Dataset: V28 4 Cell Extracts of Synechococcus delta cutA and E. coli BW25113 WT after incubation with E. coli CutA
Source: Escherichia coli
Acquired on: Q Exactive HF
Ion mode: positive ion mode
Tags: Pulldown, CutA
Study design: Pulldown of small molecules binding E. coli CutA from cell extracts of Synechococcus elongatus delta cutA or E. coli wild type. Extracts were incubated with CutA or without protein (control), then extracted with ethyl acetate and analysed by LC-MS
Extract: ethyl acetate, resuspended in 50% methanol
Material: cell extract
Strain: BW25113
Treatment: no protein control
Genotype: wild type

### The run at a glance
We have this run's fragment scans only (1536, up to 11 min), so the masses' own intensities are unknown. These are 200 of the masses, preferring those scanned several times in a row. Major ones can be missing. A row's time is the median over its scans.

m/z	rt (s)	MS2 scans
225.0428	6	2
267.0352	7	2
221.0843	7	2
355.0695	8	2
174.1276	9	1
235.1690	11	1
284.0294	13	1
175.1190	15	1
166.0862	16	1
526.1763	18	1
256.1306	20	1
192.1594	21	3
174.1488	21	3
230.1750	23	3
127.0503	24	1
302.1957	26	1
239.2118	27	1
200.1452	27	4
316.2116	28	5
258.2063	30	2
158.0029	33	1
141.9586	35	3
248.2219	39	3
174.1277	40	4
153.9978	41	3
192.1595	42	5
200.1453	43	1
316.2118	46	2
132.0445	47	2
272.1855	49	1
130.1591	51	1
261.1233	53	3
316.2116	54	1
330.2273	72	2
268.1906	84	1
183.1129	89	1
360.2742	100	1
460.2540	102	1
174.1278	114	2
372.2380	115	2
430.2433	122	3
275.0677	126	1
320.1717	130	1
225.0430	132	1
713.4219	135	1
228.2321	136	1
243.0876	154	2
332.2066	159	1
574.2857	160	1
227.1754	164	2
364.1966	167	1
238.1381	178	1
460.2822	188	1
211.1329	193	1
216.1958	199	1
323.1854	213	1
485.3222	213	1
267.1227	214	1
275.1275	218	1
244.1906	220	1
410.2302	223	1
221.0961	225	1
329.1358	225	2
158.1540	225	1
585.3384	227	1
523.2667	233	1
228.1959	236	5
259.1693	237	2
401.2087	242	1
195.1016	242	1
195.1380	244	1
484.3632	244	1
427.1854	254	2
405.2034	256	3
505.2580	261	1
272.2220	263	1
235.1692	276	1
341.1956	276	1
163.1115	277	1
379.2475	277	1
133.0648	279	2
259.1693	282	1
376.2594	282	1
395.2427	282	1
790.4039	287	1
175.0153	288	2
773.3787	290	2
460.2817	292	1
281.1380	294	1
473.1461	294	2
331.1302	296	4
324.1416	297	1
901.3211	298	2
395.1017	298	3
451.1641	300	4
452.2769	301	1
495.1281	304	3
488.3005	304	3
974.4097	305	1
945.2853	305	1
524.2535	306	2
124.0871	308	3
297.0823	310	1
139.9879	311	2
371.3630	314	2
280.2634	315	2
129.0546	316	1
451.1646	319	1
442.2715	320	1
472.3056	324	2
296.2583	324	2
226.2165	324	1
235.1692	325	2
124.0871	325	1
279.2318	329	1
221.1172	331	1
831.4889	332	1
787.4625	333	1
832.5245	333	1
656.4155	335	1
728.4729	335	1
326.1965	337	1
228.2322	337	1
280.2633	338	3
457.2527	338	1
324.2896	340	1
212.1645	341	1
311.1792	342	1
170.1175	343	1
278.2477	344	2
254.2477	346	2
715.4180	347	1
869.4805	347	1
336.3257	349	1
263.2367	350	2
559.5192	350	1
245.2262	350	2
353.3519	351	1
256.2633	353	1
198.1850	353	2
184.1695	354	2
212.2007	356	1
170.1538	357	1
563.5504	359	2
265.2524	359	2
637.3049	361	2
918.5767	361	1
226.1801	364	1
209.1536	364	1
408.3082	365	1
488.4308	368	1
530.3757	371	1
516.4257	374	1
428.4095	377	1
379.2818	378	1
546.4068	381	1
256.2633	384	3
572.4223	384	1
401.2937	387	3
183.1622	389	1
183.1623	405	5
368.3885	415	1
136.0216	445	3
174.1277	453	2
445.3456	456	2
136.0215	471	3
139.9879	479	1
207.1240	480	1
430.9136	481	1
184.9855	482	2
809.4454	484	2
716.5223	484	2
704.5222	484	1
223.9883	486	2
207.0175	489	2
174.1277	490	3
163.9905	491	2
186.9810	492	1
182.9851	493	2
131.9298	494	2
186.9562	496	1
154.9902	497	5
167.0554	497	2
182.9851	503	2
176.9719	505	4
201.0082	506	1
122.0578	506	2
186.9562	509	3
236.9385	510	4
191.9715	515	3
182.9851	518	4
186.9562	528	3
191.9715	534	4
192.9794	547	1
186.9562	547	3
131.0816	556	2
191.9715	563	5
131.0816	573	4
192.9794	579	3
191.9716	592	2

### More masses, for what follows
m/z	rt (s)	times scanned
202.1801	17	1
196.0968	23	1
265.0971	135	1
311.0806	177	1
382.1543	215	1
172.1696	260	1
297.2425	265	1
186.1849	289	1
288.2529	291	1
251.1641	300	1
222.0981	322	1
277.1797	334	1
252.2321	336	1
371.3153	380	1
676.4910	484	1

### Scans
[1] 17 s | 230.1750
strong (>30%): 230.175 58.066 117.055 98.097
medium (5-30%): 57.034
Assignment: [M+H]+ of C12H23NO3; best candidate, uncertain: CC1(C)CC2(CC(C)(C)N1)OCC(CO)O2. Estimated probability 0.70.
Possible structures for C12H23NO3 [M+H]+ (probability): CC1(C)CC2(CC(C)(C)N1)OCC(CO)O2 0.70; 8,8,10,10-tetramethyl-1,5-dioxa-9-azaspiro[5.5]undecan-3-ol, CC1(C)CC2(CC(C)(C)N1)OCC(O)CO2 0.07; something else 0.23
Fragment ions: 57.034 = C3H5O+; 58.066 = C3H8N+; 98.097 = C6H12N+; 117.055 = C5H9O3+; 230.175 = C12H24NO3+ precursor

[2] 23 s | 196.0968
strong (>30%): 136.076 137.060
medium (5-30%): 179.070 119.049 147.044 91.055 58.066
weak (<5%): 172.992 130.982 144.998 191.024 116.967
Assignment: C10H13NO3, seen as [M+H]+. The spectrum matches Tyrosine methyl ester, COC(=O)C(N)Cc1ccc(O)cc1 (MSI level 2). Class: Carboxylic acids and derivatives.
Fragment ions: 91.055 = C7H7+ benzyl/tropylium; 119.049 = C8H7O+ (C2H7NO2 lost); 136.076 = C8H10NO+ tyrosine immonium; 137.060 = C8H9O2+ (C2H5NO lost); 147.044 = C9H7O2+; 179.070 = C10H11O3+ (NH3 lost)

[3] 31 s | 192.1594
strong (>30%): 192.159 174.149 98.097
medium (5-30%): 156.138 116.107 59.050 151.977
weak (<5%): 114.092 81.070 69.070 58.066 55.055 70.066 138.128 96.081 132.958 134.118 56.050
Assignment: Triisopropanolamine, C9H21NO3, [M+H]+, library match (level 2). SMILES C(C(C)O)N(CC(C)O)CC(C)O.
Fragment ions: 59.050 = C3H7O+; 81.070 = C6H9+; 96.081 = C6H10N+; 98.097 = C6H12N+; 114.092 = C6H12NO+; 116.107 = C6H14NO+ (C3H8O2 lost); 138.128 = C9H16N+ (3 H2O lost); 156.138 = C9H18NO+ (2 H2O lost); 174.149 = C9H20NO2+ (H2O lost); 192.159 = C9H22NO3+ precursor

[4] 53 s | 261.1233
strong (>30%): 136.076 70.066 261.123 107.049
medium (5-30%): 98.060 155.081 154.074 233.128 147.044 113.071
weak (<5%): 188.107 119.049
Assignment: Neutral formula C14H16N2O3 ([M+H]+); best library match cyclo(tyrosyl-prolyl), SMILES O=C1C(Cc2ccc(O)cc2)N=C(O)C2CCCN12. Belongs to Organic acids and derivatives / Carboxylic acids and derivatives.
Fragment ions: 70.066 = C4H8N+ pyrrolinium (proline/pyrrolidine immonium); 98.060 = C5H8NO+; 107.049 = C7H7O+ hydroxybenzyl; 113.071 = C5H9N2O+; 119.049 = C8H7O+; 136.076 = C8H10NO+ tyrosine immonium; 147.044 = C9H7O2+; 155.081 = C7H11N2O2+ (*C1N=C(O)C2CCCN2C1=O); 188.107 = C12H14NO+ (C2H3NO2 lost); 233.128 = C13H17N2O2+ (CO lost); 261.123 = C14H17N2O3+ precursor

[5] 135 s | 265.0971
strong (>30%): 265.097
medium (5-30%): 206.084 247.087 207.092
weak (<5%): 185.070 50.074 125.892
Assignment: [M+H]+ of C16H12N2O2, probably Perlolyrine, OCc1ccc(-c2nccc3c2[nH]c2ccccc23)o1. Estimated probability 0.71.
Possible structures for C16H12N2O2 [M+H]+ (probability): Perlolyrine, OCc1ccc(-c2nccc3c2[nH]c2ccccc23)o1 0.71; something else 0.29
Fragment ions: 206.084 = C14H10N2+•; 207.092 = C14H11N2+ (C2H2O2 lost); 247.087 = C16H11N2O+ (H2O lost); 265.097 = C16H13N2O2+ precursor

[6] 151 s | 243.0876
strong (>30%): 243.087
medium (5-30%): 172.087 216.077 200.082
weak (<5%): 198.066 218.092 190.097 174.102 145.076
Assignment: C12H10N4O2, seen as [M+H]+. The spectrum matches lumichrome, Cc1cc2nc3nc(O)nc(O)c3nc2cc1C (MSI level 2). Belongs to Organoheterocyclic compounds / Pteridines and derivatives.
Fragment ions: 172.087 = C10H10N3+ (C2HNO2 lost); 198.066 = C11H8N3O+ (CH3NO lost); 200.082 = C11H10N3O+ (HNCO lost); 216.077 = C11H10N3O2+ (HCN lost); 243.087 = C12H11N4O2+ precursor

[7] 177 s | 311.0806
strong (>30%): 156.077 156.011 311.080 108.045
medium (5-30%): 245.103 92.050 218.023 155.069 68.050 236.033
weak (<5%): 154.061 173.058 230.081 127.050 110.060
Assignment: Level 2: Sulfadimethoxine | C12H14N4O4S | [M+H]+ | COc1cc(NS(=O)(=O)c2ccc(N)cc2)nc(OC)n1. Compound class: Benzene and substituted derivatives.
Fragment ions: 68.050 = C4H6N+; 92.050 = C6H6N+ (*c1ccc(N)cc1); 108.045 = C6H6NO+; 110.060 = C6H8NO+; 127.050 = C5H7N2O2+; 154.061 = C6H8N3O2+ (*Nc1cc(OC)nc(OC)n1); 156.011 = C6H6NO2S+ (*S(=O)(=O)c1ccc(N)cc1); 156.077 = C6H10N3O2+ (*Nc1cc(OC)nc(OC)n1); 218.023 = C6H8N3O4S+ (*S(=O)(=O)Nc1cc(OC)nc(OC)n1); 245.103 = C12H13N4O2+ (H2O2S lost); 311.080 = C12H15N4O4S+ precursor

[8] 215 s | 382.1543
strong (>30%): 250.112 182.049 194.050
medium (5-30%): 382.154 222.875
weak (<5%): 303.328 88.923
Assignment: [M+H]+ of C16H23N5O4S, probably CSc1nc(NCC=C(C)C)c2ncn(C3OC(CO)C(O)C3O)c2n1. Estimated probability 0.77. Class: Purine nucleosides.
Possible structures for C16H23N5O4S [M+H]+ (probability): CSc1nc(NCC=C(C)C)c2ncn(C3OC(CO)C(O)C3O)c2n1 0.77; something else 0.23
Fragment ions: 194.050 = C7H8N5S+; 382.154 = C16H24N5O4S+ precursor

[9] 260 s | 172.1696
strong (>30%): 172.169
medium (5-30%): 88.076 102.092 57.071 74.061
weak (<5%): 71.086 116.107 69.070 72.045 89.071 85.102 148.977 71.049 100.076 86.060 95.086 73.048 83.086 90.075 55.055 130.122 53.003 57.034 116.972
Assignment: [M+H]+ of C10H21NO, probably Decanamide, CCCCCCCCCC(N)=O. Estimated probability 0.74. Class: Fatty Acyls.
Possible structures for C10H21NO [M+H]+ (probability): Decanamide, CCCCCCCCCC(N)=O 0.74; something else 0.26
Fragment ions: 57.071 = C4H9+ (*CCCC); 69.070 = C5H9+; 71.049 = C4H7O+; 71.086 = C5H11+ (*CCCCC); 72.045 = C3H6NO+; 74.061 = C3H8NO+ (C7H14 lost); 85.102 = C6H13+ (*CCCCCC); 88.076 = C4H10NO+ (*CCCC(N)=O); 102.092 = C5H12NO+ (*CCCCC(N)=O); 116.107 = C6H14NO+ (*CCCCCC(N)=O); 172.169 = C10H22NO+ precursor

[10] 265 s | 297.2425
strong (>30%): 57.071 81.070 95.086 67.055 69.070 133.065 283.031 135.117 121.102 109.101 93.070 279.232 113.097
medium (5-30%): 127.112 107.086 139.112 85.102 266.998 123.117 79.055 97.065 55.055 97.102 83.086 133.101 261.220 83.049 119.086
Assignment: Tentatively the lipid FA 18:1;O2 (C18H34O4, [M+H-H2O]+). Estimated probability 0.51.
Fragment ions: 55.055 = C4H7+; 57.071 = C4H9+; 67.055 = C5H7+; 69.070 = C5H9+; 79.055 = C6H7+; 81.070 = C6H9+; 83.049 = C5H7O+; 83.086 = C6H11+; 85.102 = C6H13+; 93.070 = C7H9+; 95.086 = C7H11+; 97.065 = C6H9O+; 97.102 = C7H13+; 107.086 = C8H11+; 109.101 = C8H13+; 113.097 = C7H13O+; 119.086 = C9H11+; 121.102 = C9H13+; 123.117 = C9H15+; 127.112 = C8H15O+; 133.065 = C9H9O+; 133.101 = C10H13+; 135.117 = C10H15+; 139.112 = C9H15O+; 279.232 = C18H31O2+ (H2O lost)

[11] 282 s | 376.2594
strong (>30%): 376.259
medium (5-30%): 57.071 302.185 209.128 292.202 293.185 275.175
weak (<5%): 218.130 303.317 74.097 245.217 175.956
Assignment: [M+H]+ of C21H33N3O3, probably CC(C)(C)C(=O)Nc1cc(NC(=O)C(C)(C)C)cc(NC(=O)C(C)(C)C)c1. Estimated probability 0.73. Class: Benzene and substituted derivatives.
Possible structures for C21H33N3O3 [M+H]+ (probability): CC(C)(C)C(=O)Nc1cc(NC(=O)C(C)(C)C)cc(NC(=O)C(C)(C)C)c1 0.73; something else 0.27
Fragment ions: 57.071 = C4H9+ (*C(C)(C)C); 74.097 = C4H12N+; 209.128 = C11H17N2O2+; 218.130 = C12H16N3O+; 292.202 = C16H26N3O2+ (*Nc1cc(NC(=O)C(C)(C)C)cc(NC(=O)C(C)(C)C)c1); 376.259 = C21H34N3O3+ precursor

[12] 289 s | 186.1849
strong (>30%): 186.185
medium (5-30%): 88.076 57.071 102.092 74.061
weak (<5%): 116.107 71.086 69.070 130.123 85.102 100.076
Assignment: [M+H]+ of C11H23NO; probably undecanamide, CCCCCCCCCCC(N)=O or a near isomer. Estimated probability 0.72. Class: Fatty Acyls.
Fragment ions: 57.071 = C4H9+; 69.070 = C5H9+; 71.086 = C5H11+; 74.061 = C3H8NO+; 85.102 = C6H13+; 88.076 = C4H10NO+ (C7H14 lost); 100.076 = C5H10NO+ (C6H14 lost); 102.092 = C5H12NO+ (C6H12 lost); 116.107 = C6H14NO+ (C5H10 lost); 130.123 = C7H16NO+ (C4H8 lost); 186.185 = C11H24NO+ precursor

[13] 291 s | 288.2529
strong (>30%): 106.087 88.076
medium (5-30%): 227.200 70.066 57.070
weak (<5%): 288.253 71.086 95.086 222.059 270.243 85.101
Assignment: Neutral formula C16H33NO3 ([M+H]+); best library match Lauryl diethanolamide, SMILES CCCCCCCCCCCC(=O)N(CCO)CCO. Chain isomers are possible. Class: Lipids and lipid-like molecules > Fatty Acyls.
Fragment ions: 57.070 = C4H9+; 70.066 = C4H8N+; 71.086 = C5H11+; 85.101 = C6H13+; 88.076 = C4H10NO+; 95.086 = C7H11+; 106.087 = C4H12NO2+; 227.200 = C14H27O2+ (C2H7NO lost); 270.243 = C16H32NO2+ (H2O lost); 288.253 = C16H34NO3+ precursor

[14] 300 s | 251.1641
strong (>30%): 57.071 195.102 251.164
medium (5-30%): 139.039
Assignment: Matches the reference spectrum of 3,5-Di-Tert-Butyl-4-Hydroxybenzoic Acid. Formula C15H22O3, ion [M+H]+, structure CC(C)(C)c1cc(C(=O)O)cc(C(C)(C)C)c1O. (Benzene and substituted derivatives).
Fragment ions: 57.071 = C4H9+ (*C(C)(C)C); 139.039 = C7H7O3+; 195.102 = C11H15O3+ (*c1cc(C(=O)O)cc(C(C)(C)C)c1O); 251.164 = C15H23O3+ precursor

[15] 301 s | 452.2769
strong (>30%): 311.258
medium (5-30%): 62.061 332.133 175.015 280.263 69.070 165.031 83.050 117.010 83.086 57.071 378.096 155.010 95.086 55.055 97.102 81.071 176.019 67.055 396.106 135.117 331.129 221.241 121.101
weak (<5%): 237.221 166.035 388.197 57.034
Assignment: Level 3: LPE 16:1 | C21H42NO7P | [M+H]+. The chain is known only by its carbons and double bonds.
Fragment ions: 55.055 = C4H7+; 57.034 = C3H5O+; 57.071 = C4H9+; 62.061 = C2H8NO+; 67.055 = C5H7+; 69.070 = C5H9+; 81.071 = C6H9+; 83.050 = C5H7O+; 83.086 = C6H11+; 95.086 = C7H11+; 97.102 = C7H13+; 121.101 = C9H13+; 135.117 = C10H15+; 155.010 = C3H8O5P+; 165.031 = C5H10O4P+; 175.015 = C6H8O4P+; 237.221 = C16H29O+; 280.263 = C18H34NO+

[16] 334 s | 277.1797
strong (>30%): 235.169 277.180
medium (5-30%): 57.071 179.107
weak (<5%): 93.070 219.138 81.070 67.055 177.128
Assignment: [M+H]+ of C17H24O3; a weak lead is (2,6-ditert-butyl-4-formylphenyl) acetate, CC(=O)Oc1c(C(C)(C)C)cc(C=O)cc1C(C)(C)C or something close to it. Estimated probability 0.50.
Possible structures for C17H24O3 [M+H]+ (probability): (2,6-ditert-butyl-4-formylphenyl) acetate, CC(=O)Oc1c(C(C)(C)C)cc(C=O)cc1C(C)(C)C 0.24; (2,4-ditert-butyl-6-formylphenyl) acetate, CC(=O)Oc1c(C=O)cc(C(C)(C)C)cc1C(C)(C)C 0.05; (3,6-ditert-butyl-2-formylphenyl) acetate, CC(=O)Oc1c(C(C)(C)C)ccc(C(C)(C)C)c1C=O 0.03; CC(=O)OC=C1C=C(C(C)(C)C)C(=O)C(C(C)(C)C)=C1 0.03; something else 0.65
Fragment ions: 57.071 = C4H9+; 179.107 = C11H15O2+ (C6H10O lost); 235.169 = C15H23O2+ (C2H2O lost); 277.180 = C17H25O3+ precursor

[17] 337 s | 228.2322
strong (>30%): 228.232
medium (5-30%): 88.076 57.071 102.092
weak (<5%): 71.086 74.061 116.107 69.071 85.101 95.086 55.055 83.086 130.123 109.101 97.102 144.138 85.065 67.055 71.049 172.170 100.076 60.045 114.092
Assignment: Tetradecanamide, CCCCCCCCCCCCCC(N)=O or a close isomer (C14H29NO, [M+H]+). Estimated probability 0.93. Class: Fatty Acyls.
Fragment ions: 55.055 = C4H7+; 57.071 = C4H9+; 69.071 = C5H9+; 71.086 = C5H11+; 74.061 = C3H8NO+; 83.086 = C6H11+; 85.101 = C6H13+; 88.076 = C4H10NO+; 95.086 = C7H11+; 97.102 = C7H13+; 102.092 = C5H12NO+; 109.101 = C8H13+; 116.107 = C6H14NO+; 130.123 = C7H16NO+ (C7H14 lost); 144.138 = C8H18NO+ (C6H12 lost); 228.232 = C14H30NO+ precursor

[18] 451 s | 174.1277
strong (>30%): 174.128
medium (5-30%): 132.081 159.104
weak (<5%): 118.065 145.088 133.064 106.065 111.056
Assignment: [M+H]+ of C12H15N; probably 2,2,4-Trimethyl-1,2-dihydroquinoline, CC1=CC(C)(C)Nc2ccccc21 or a near isomer. Estimated probability 0.70. Class: Quinolines and derivatives.
Possible structures for C12H15N [M+H]+ (probability): 2,2,4-Trimethyl-1,2-dihydroquinoline, CC1=CC(C)(C)Nc2ccccc21 0.42; something else 0.58
Fragment ions: 106.065 = C7H8N+ (C5H8 lost); 118.065 = C8H8N+ (C4H8 lost); 132.081 = C9H10N+ (C3H6 lost); 145.088 = C10H11N+•; 159.104 = C11H13N+•; 174.128 = C12H16N+ precursor

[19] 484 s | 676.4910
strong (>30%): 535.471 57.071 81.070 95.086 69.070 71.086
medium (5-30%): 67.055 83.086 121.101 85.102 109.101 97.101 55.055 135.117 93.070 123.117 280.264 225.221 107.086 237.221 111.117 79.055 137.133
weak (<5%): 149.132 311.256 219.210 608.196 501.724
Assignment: Level 3: PE 31:1 | C36H70NO8P | [M+H]+.
Fragment ions: 55.055 = C4H7+; 57.071 = C4H9+; 67.055 = C5H7+; 69.070 = C5H9+; 71.086 = C5H11+; 79.055 = C6H7+; 81.070 = C6H9+; 83.086 = C6H11+; 85.102 = C6H13+; 93.070 = C7H9+; 95.086 = C7H11+; 97.101 = C7H13+; 107.086 = C8H11+; 109.101 = C8H13+; 111.117 = C8H15+; 121.101 = C9H13+; 123.117 = C9H15+; 135.117 = C10H15+; 137.133 = C10H17+; 149.132 = C11H17+; 225.221 = C15H29O+; 237.221 = C16H29O+; 280.264 = C18H34NO+

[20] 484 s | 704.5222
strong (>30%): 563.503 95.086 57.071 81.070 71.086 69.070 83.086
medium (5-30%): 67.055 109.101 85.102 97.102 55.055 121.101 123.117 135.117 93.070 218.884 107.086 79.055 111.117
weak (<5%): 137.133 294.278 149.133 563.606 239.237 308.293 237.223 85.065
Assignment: PE 33:1, C38H74NO8P, [M+H]+; phosphatidylethanolamine by its class-specific fragments.
Fragment ions: 55.055 = C4H7+; 57.071 = C4H9+; 67.055 = C5H7+; 69.070 = C5H9+; 71.086 = C5H11+; 79.055 = C6H7+; 81.070 = C6H9+; 83.086 = C6H11+; 85.102 = C6H13+; 93.070 = C7H9+; 95.086 = C7H11+; 97.102 = C7H13+; 107.086 = C8H11+; 109.101 = C8H13+; 111.117 = C8H15+; 121.101 = C9H13+; 123.117 = C9H15+; 135.117 = C10H15+; 137.133 = C10H17+

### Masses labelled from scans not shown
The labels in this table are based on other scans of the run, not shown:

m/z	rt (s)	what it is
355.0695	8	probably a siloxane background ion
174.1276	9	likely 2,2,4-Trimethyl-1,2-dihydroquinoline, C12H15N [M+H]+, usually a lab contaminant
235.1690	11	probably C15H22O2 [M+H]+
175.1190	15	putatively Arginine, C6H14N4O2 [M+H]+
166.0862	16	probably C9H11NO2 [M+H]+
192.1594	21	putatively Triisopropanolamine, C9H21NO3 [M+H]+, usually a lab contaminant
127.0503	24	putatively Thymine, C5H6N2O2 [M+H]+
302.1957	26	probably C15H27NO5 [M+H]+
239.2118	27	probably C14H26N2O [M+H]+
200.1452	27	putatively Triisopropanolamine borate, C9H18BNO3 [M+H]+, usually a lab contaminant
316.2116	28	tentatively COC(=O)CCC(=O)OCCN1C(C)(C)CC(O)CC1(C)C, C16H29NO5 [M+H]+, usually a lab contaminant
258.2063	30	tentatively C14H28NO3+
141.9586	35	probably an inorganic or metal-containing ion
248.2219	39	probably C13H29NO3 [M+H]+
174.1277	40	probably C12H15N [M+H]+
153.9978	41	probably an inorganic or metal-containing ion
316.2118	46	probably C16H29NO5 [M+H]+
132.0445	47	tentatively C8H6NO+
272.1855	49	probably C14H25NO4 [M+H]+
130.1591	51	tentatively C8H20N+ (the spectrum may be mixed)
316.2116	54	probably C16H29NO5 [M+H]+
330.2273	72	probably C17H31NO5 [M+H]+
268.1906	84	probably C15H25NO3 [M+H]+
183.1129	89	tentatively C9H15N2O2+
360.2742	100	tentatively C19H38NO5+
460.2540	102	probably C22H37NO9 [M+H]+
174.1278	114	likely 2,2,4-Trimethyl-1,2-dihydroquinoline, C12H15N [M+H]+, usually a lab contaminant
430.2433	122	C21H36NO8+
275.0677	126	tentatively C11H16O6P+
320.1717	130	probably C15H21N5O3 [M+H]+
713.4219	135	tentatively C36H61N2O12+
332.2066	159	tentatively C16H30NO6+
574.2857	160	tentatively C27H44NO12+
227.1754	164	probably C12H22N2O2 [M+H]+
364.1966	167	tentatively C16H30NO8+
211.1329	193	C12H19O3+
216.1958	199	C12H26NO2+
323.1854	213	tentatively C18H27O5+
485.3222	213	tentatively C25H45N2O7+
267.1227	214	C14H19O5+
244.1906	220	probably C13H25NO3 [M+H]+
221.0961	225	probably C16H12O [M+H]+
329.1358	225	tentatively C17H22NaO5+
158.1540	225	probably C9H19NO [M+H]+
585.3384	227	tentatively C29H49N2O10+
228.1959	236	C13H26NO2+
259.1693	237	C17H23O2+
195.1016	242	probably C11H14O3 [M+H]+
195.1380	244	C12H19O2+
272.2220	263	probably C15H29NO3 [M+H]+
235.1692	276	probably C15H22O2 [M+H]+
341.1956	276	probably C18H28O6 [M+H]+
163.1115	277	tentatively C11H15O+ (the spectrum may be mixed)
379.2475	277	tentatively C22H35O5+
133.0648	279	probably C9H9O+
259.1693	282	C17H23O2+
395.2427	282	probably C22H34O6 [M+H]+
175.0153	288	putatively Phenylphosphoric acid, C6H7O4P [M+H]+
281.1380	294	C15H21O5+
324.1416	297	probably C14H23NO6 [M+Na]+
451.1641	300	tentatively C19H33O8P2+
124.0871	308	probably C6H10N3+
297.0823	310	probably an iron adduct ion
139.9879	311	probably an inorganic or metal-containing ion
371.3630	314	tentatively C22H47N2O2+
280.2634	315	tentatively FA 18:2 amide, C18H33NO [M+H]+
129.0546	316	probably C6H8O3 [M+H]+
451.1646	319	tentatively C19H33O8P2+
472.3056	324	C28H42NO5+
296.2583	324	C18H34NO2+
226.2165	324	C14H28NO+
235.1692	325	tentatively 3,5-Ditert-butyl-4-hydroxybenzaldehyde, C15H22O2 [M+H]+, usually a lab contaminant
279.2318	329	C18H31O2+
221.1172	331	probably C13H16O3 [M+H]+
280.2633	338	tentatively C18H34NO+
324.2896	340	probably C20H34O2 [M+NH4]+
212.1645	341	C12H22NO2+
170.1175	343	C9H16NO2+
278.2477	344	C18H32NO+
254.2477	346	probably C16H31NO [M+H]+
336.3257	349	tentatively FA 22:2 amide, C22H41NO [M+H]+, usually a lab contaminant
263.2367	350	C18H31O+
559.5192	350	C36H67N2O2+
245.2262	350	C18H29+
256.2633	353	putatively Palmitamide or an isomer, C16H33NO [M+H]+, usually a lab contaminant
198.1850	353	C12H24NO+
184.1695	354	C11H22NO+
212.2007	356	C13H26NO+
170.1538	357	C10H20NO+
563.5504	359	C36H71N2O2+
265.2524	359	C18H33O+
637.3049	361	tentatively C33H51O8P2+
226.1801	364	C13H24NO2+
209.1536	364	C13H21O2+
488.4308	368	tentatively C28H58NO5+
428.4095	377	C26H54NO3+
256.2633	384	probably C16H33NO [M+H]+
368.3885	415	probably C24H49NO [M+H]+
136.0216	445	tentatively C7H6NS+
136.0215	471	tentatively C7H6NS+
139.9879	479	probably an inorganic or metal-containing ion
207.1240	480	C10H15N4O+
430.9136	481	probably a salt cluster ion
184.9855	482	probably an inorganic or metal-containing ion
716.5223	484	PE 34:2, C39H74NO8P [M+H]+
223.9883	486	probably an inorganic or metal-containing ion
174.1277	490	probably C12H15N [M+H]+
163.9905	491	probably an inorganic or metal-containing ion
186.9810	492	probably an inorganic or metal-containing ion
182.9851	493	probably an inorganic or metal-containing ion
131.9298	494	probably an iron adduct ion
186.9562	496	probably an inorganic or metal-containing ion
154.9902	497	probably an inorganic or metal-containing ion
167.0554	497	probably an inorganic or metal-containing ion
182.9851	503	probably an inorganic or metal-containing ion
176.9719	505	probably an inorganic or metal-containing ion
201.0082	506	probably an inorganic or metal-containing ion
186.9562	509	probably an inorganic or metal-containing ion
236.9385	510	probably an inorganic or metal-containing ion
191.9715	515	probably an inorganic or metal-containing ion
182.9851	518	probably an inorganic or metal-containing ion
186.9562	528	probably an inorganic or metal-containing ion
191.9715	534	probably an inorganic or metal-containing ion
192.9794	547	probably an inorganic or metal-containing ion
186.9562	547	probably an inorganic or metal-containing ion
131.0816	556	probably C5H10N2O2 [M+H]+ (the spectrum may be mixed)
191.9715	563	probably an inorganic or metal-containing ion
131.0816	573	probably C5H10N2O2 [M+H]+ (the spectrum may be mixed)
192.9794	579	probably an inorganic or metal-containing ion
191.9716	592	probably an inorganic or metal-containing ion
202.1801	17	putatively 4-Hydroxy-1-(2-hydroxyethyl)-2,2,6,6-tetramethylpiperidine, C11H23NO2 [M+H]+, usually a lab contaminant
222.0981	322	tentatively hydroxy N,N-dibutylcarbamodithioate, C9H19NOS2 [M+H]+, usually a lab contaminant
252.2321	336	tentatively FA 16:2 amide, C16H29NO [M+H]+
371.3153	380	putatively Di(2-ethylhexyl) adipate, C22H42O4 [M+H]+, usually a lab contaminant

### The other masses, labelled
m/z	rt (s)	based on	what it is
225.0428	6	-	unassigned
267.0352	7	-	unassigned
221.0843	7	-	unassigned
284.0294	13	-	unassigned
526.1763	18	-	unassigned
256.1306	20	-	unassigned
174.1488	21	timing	probably [M+H-H2O]+ of the molecule that gives 192.1594 (putatively Triisopropanolamine), usually a lab contaminant
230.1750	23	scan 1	tentatively CC1(C)CC2(CC(C)(C)N1)OCC(CO)O2, C12H23NO3 [M+H]+
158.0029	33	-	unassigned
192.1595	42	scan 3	putatively Triisopropanolamine, C9H21NO3 [M+H]+, usually a lab contaminant
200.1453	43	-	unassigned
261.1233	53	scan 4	putatively cyclo(tyrosyl-prolyl), C14H16N2O3 [M+H]+
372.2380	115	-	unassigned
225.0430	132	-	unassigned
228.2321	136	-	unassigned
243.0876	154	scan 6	putatively lumichrome, C12H10N4O2 [M+H]+
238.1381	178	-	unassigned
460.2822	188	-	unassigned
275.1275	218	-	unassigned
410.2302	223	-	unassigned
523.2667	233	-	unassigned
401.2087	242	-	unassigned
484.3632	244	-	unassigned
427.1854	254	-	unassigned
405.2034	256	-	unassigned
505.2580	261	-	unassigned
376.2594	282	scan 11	likely CC(C)(C)C(=O)Nc1cc(NC(=O)C(C)(C)C)cc(NC(=O)C(C)(C)C)c1, C21H33N3O3 [M+H]+, usually a lab contaminant
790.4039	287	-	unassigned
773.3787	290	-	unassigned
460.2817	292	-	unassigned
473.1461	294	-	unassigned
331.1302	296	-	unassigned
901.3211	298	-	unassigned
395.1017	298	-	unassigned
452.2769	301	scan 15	LPE 16:1, C21H42NO7P [M+H]+
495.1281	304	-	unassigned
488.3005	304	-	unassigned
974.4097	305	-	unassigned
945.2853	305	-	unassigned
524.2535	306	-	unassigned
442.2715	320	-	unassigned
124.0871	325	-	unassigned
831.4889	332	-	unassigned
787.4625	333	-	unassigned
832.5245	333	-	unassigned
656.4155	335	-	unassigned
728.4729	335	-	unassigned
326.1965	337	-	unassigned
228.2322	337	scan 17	Tetradecanamide or an isomer, C14H29NO [M+H]+, usually a lab contaminant
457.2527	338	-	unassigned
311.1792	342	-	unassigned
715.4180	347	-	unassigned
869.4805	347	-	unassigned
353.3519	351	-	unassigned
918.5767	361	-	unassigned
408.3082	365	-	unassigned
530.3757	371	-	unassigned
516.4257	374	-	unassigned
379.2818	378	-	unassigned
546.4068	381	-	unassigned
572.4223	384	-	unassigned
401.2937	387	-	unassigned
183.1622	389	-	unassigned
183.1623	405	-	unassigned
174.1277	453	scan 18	likely 2,2,4-Trimethyl-1,2-dihydroquinoline or an isomer, C12H15N [M+H]+, usually a lab contaminant
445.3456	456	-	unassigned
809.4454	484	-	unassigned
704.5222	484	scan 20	PE 33:1, C38H74NO8P [M+H]+
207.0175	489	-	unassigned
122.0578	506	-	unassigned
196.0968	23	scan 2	putatively Tyrosine methyl ester, C10H13NO3 [M+H]+
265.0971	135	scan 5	likely Perlolyrine, C16H12N2O2 [M+H]+
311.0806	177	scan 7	putatively Sulfadimethoxine, C12H14N4O4S [M+H]+, often an added standard
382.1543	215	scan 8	likely CSc1nc(NCC=C(C)C)c2ncn(C3OC(CO)C(O)C3O)c2n1, C16H23N5O4S [M+H]+
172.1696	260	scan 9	likely Decanamide, C10H21NO [M+H]+
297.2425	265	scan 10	tentatively FA 18:1;O2, C18H34O4 [M+H-H2O]+
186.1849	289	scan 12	likely undecanamide or an isomer, C11H23NO [M+H]+
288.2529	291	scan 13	putatively Lauryl diethanolamide or an isomer, C16H33NO3 [M+H]+, usually a lab contaminant
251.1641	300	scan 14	putatively 3,5-Di-Tert-Butyl-4-Hydroxybenzoic Acid, C15H22O3 [M+H]+, usually a lab contaminant
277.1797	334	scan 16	tentatively (2,6-ditert-butyl-4-formylphenyl) acetate or an isomer, C17H24O3 [M+H]+, usually a lab contaminant
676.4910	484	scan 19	PE 31:1, C36H70NO8P [M+H]+

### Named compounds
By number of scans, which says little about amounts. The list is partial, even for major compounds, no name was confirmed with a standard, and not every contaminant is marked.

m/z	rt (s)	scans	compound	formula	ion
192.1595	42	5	putatively Triisopropanolamine, usually a lab contaminant	C9H21NO3	[M+H]+
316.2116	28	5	tentatively COC(=O)CCC(=O)OCCN1C(C)(C)CC(O)CC1(C)C, usually a lab contaminant	C16H29NO5	[M+H]+
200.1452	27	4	putatively Triisopropanolamine borate, usually a lab contaminant	C9H18BNO3	[M+H]+
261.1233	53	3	putatively cyclo(tyrosyl-prolyl)	C14H16N2O3	[M+H]+
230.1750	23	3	tentatively CC1(C)CC2(CC(C)(C)N1)OCC(CO)O2	C12H23NO3	[M+H]+
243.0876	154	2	putatively lumichrome	C12H10N4O2	[M+H]+
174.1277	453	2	likely 2,2,4-Trimethyl-1,2-dihydroquinoline or an isomer, usually a lab contaminant	C12H15N	[M+H]+
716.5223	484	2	PE 34:2	C39H74NO8P	[M+H]+
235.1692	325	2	tentatively 3,5-Ditert-butyl-4-hydroxybenzaldehyde, usually a lab contaminant	C15H22O2	[M+H]+
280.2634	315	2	tentatively FA 18:2 amide	C18H33NO	[M+H]+
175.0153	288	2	putatively Phenylphosphoric acid	C6H7O4P	[M+H]+
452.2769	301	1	LPE 16:1	C21H42NO7P	[M+H]+
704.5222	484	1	PE 33:1	C38H74NO8P	[M+H]+
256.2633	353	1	putatively Palmitamide or an isomer, usually a lab contaminant	C16H33NO	[M+H]+
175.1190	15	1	putatively Arginine	C6H14N4O2	[M+H]+
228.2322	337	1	Tetradecanamide or an isomer, usually a lab contaminant	C14H29NO	[M+H]+
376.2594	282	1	likely CC(C)(C)C(=O)Nc1cc(NC(=O)C(C)(C)C)cc(NC(=O)C(C)(C)C)c1, usually a lab contaminant	C21H33N3O3	[M+H]+
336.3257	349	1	tentatively FA 22:2 amide, usually a lab contaminant	C22H41NO	[M+H]+
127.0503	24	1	putatively Thymine	C5H6N2O2	[M+H]+
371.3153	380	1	putatively Di(2-ethylhexyl) adipate, usually a lab contaminant	C22H42O4	[M+H]+
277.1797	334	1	tentatively (2,6-ditert-butyl-4-formylphenyl) acetate or an isomer, usually a lab contaminant	C17H24O3	[M+H]+
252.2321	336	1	tentatively FA 16:2 amide	C16H29NO	[M+H]+
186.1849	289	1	likely undecanamide or an isomer	C11H23NO	[M+H]+
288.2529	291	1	putatively Lauryl diethanolamide or an isomer, usually a lab contaminant	C16H33NO3	[M+H]+
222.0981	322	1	tentatively hydroxy N,N-dibutylcarbamodithioate, usually a lab contaminant	C9H19NOS2	[M+H]+
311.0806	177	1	putatively Sulfadimethoxine, often an added standard	C12H14N4O4S	[M+H]+
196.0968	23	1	putatively Tyrosine methyl ester	C10H13NO3	[M+H]+
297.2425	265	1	tentatively FA 18:1;O2	C18H34O4	[M+H-H2O]+
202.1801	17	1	putatively 4-Hydroxy-1-(2-hydroxyethyl)-2,2,6,6-tetramethylpiperidine, usually a lab contaminant	C11H23NO2	[M+H]+
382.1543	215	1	likely CSc1nc(NCC=C(C)C)c2ncn(C3OC(CO)C(O)C3O)c2n1	C16H23N5O4S	[M+H]+
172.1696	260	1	likely Decanamide	C10H21NO	[M+H]+
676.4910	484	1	PE 31:1	C36H70NO8P	[M+H]+
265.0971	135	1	likely Perlolyrine	C16H12N2O2	[M+H]+
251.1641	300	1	putatively 3,5-Di-Tert-Butyl-4-Hydroxybenzoic Acid, usually a lab contaminant	C15H22O3	[M+H]+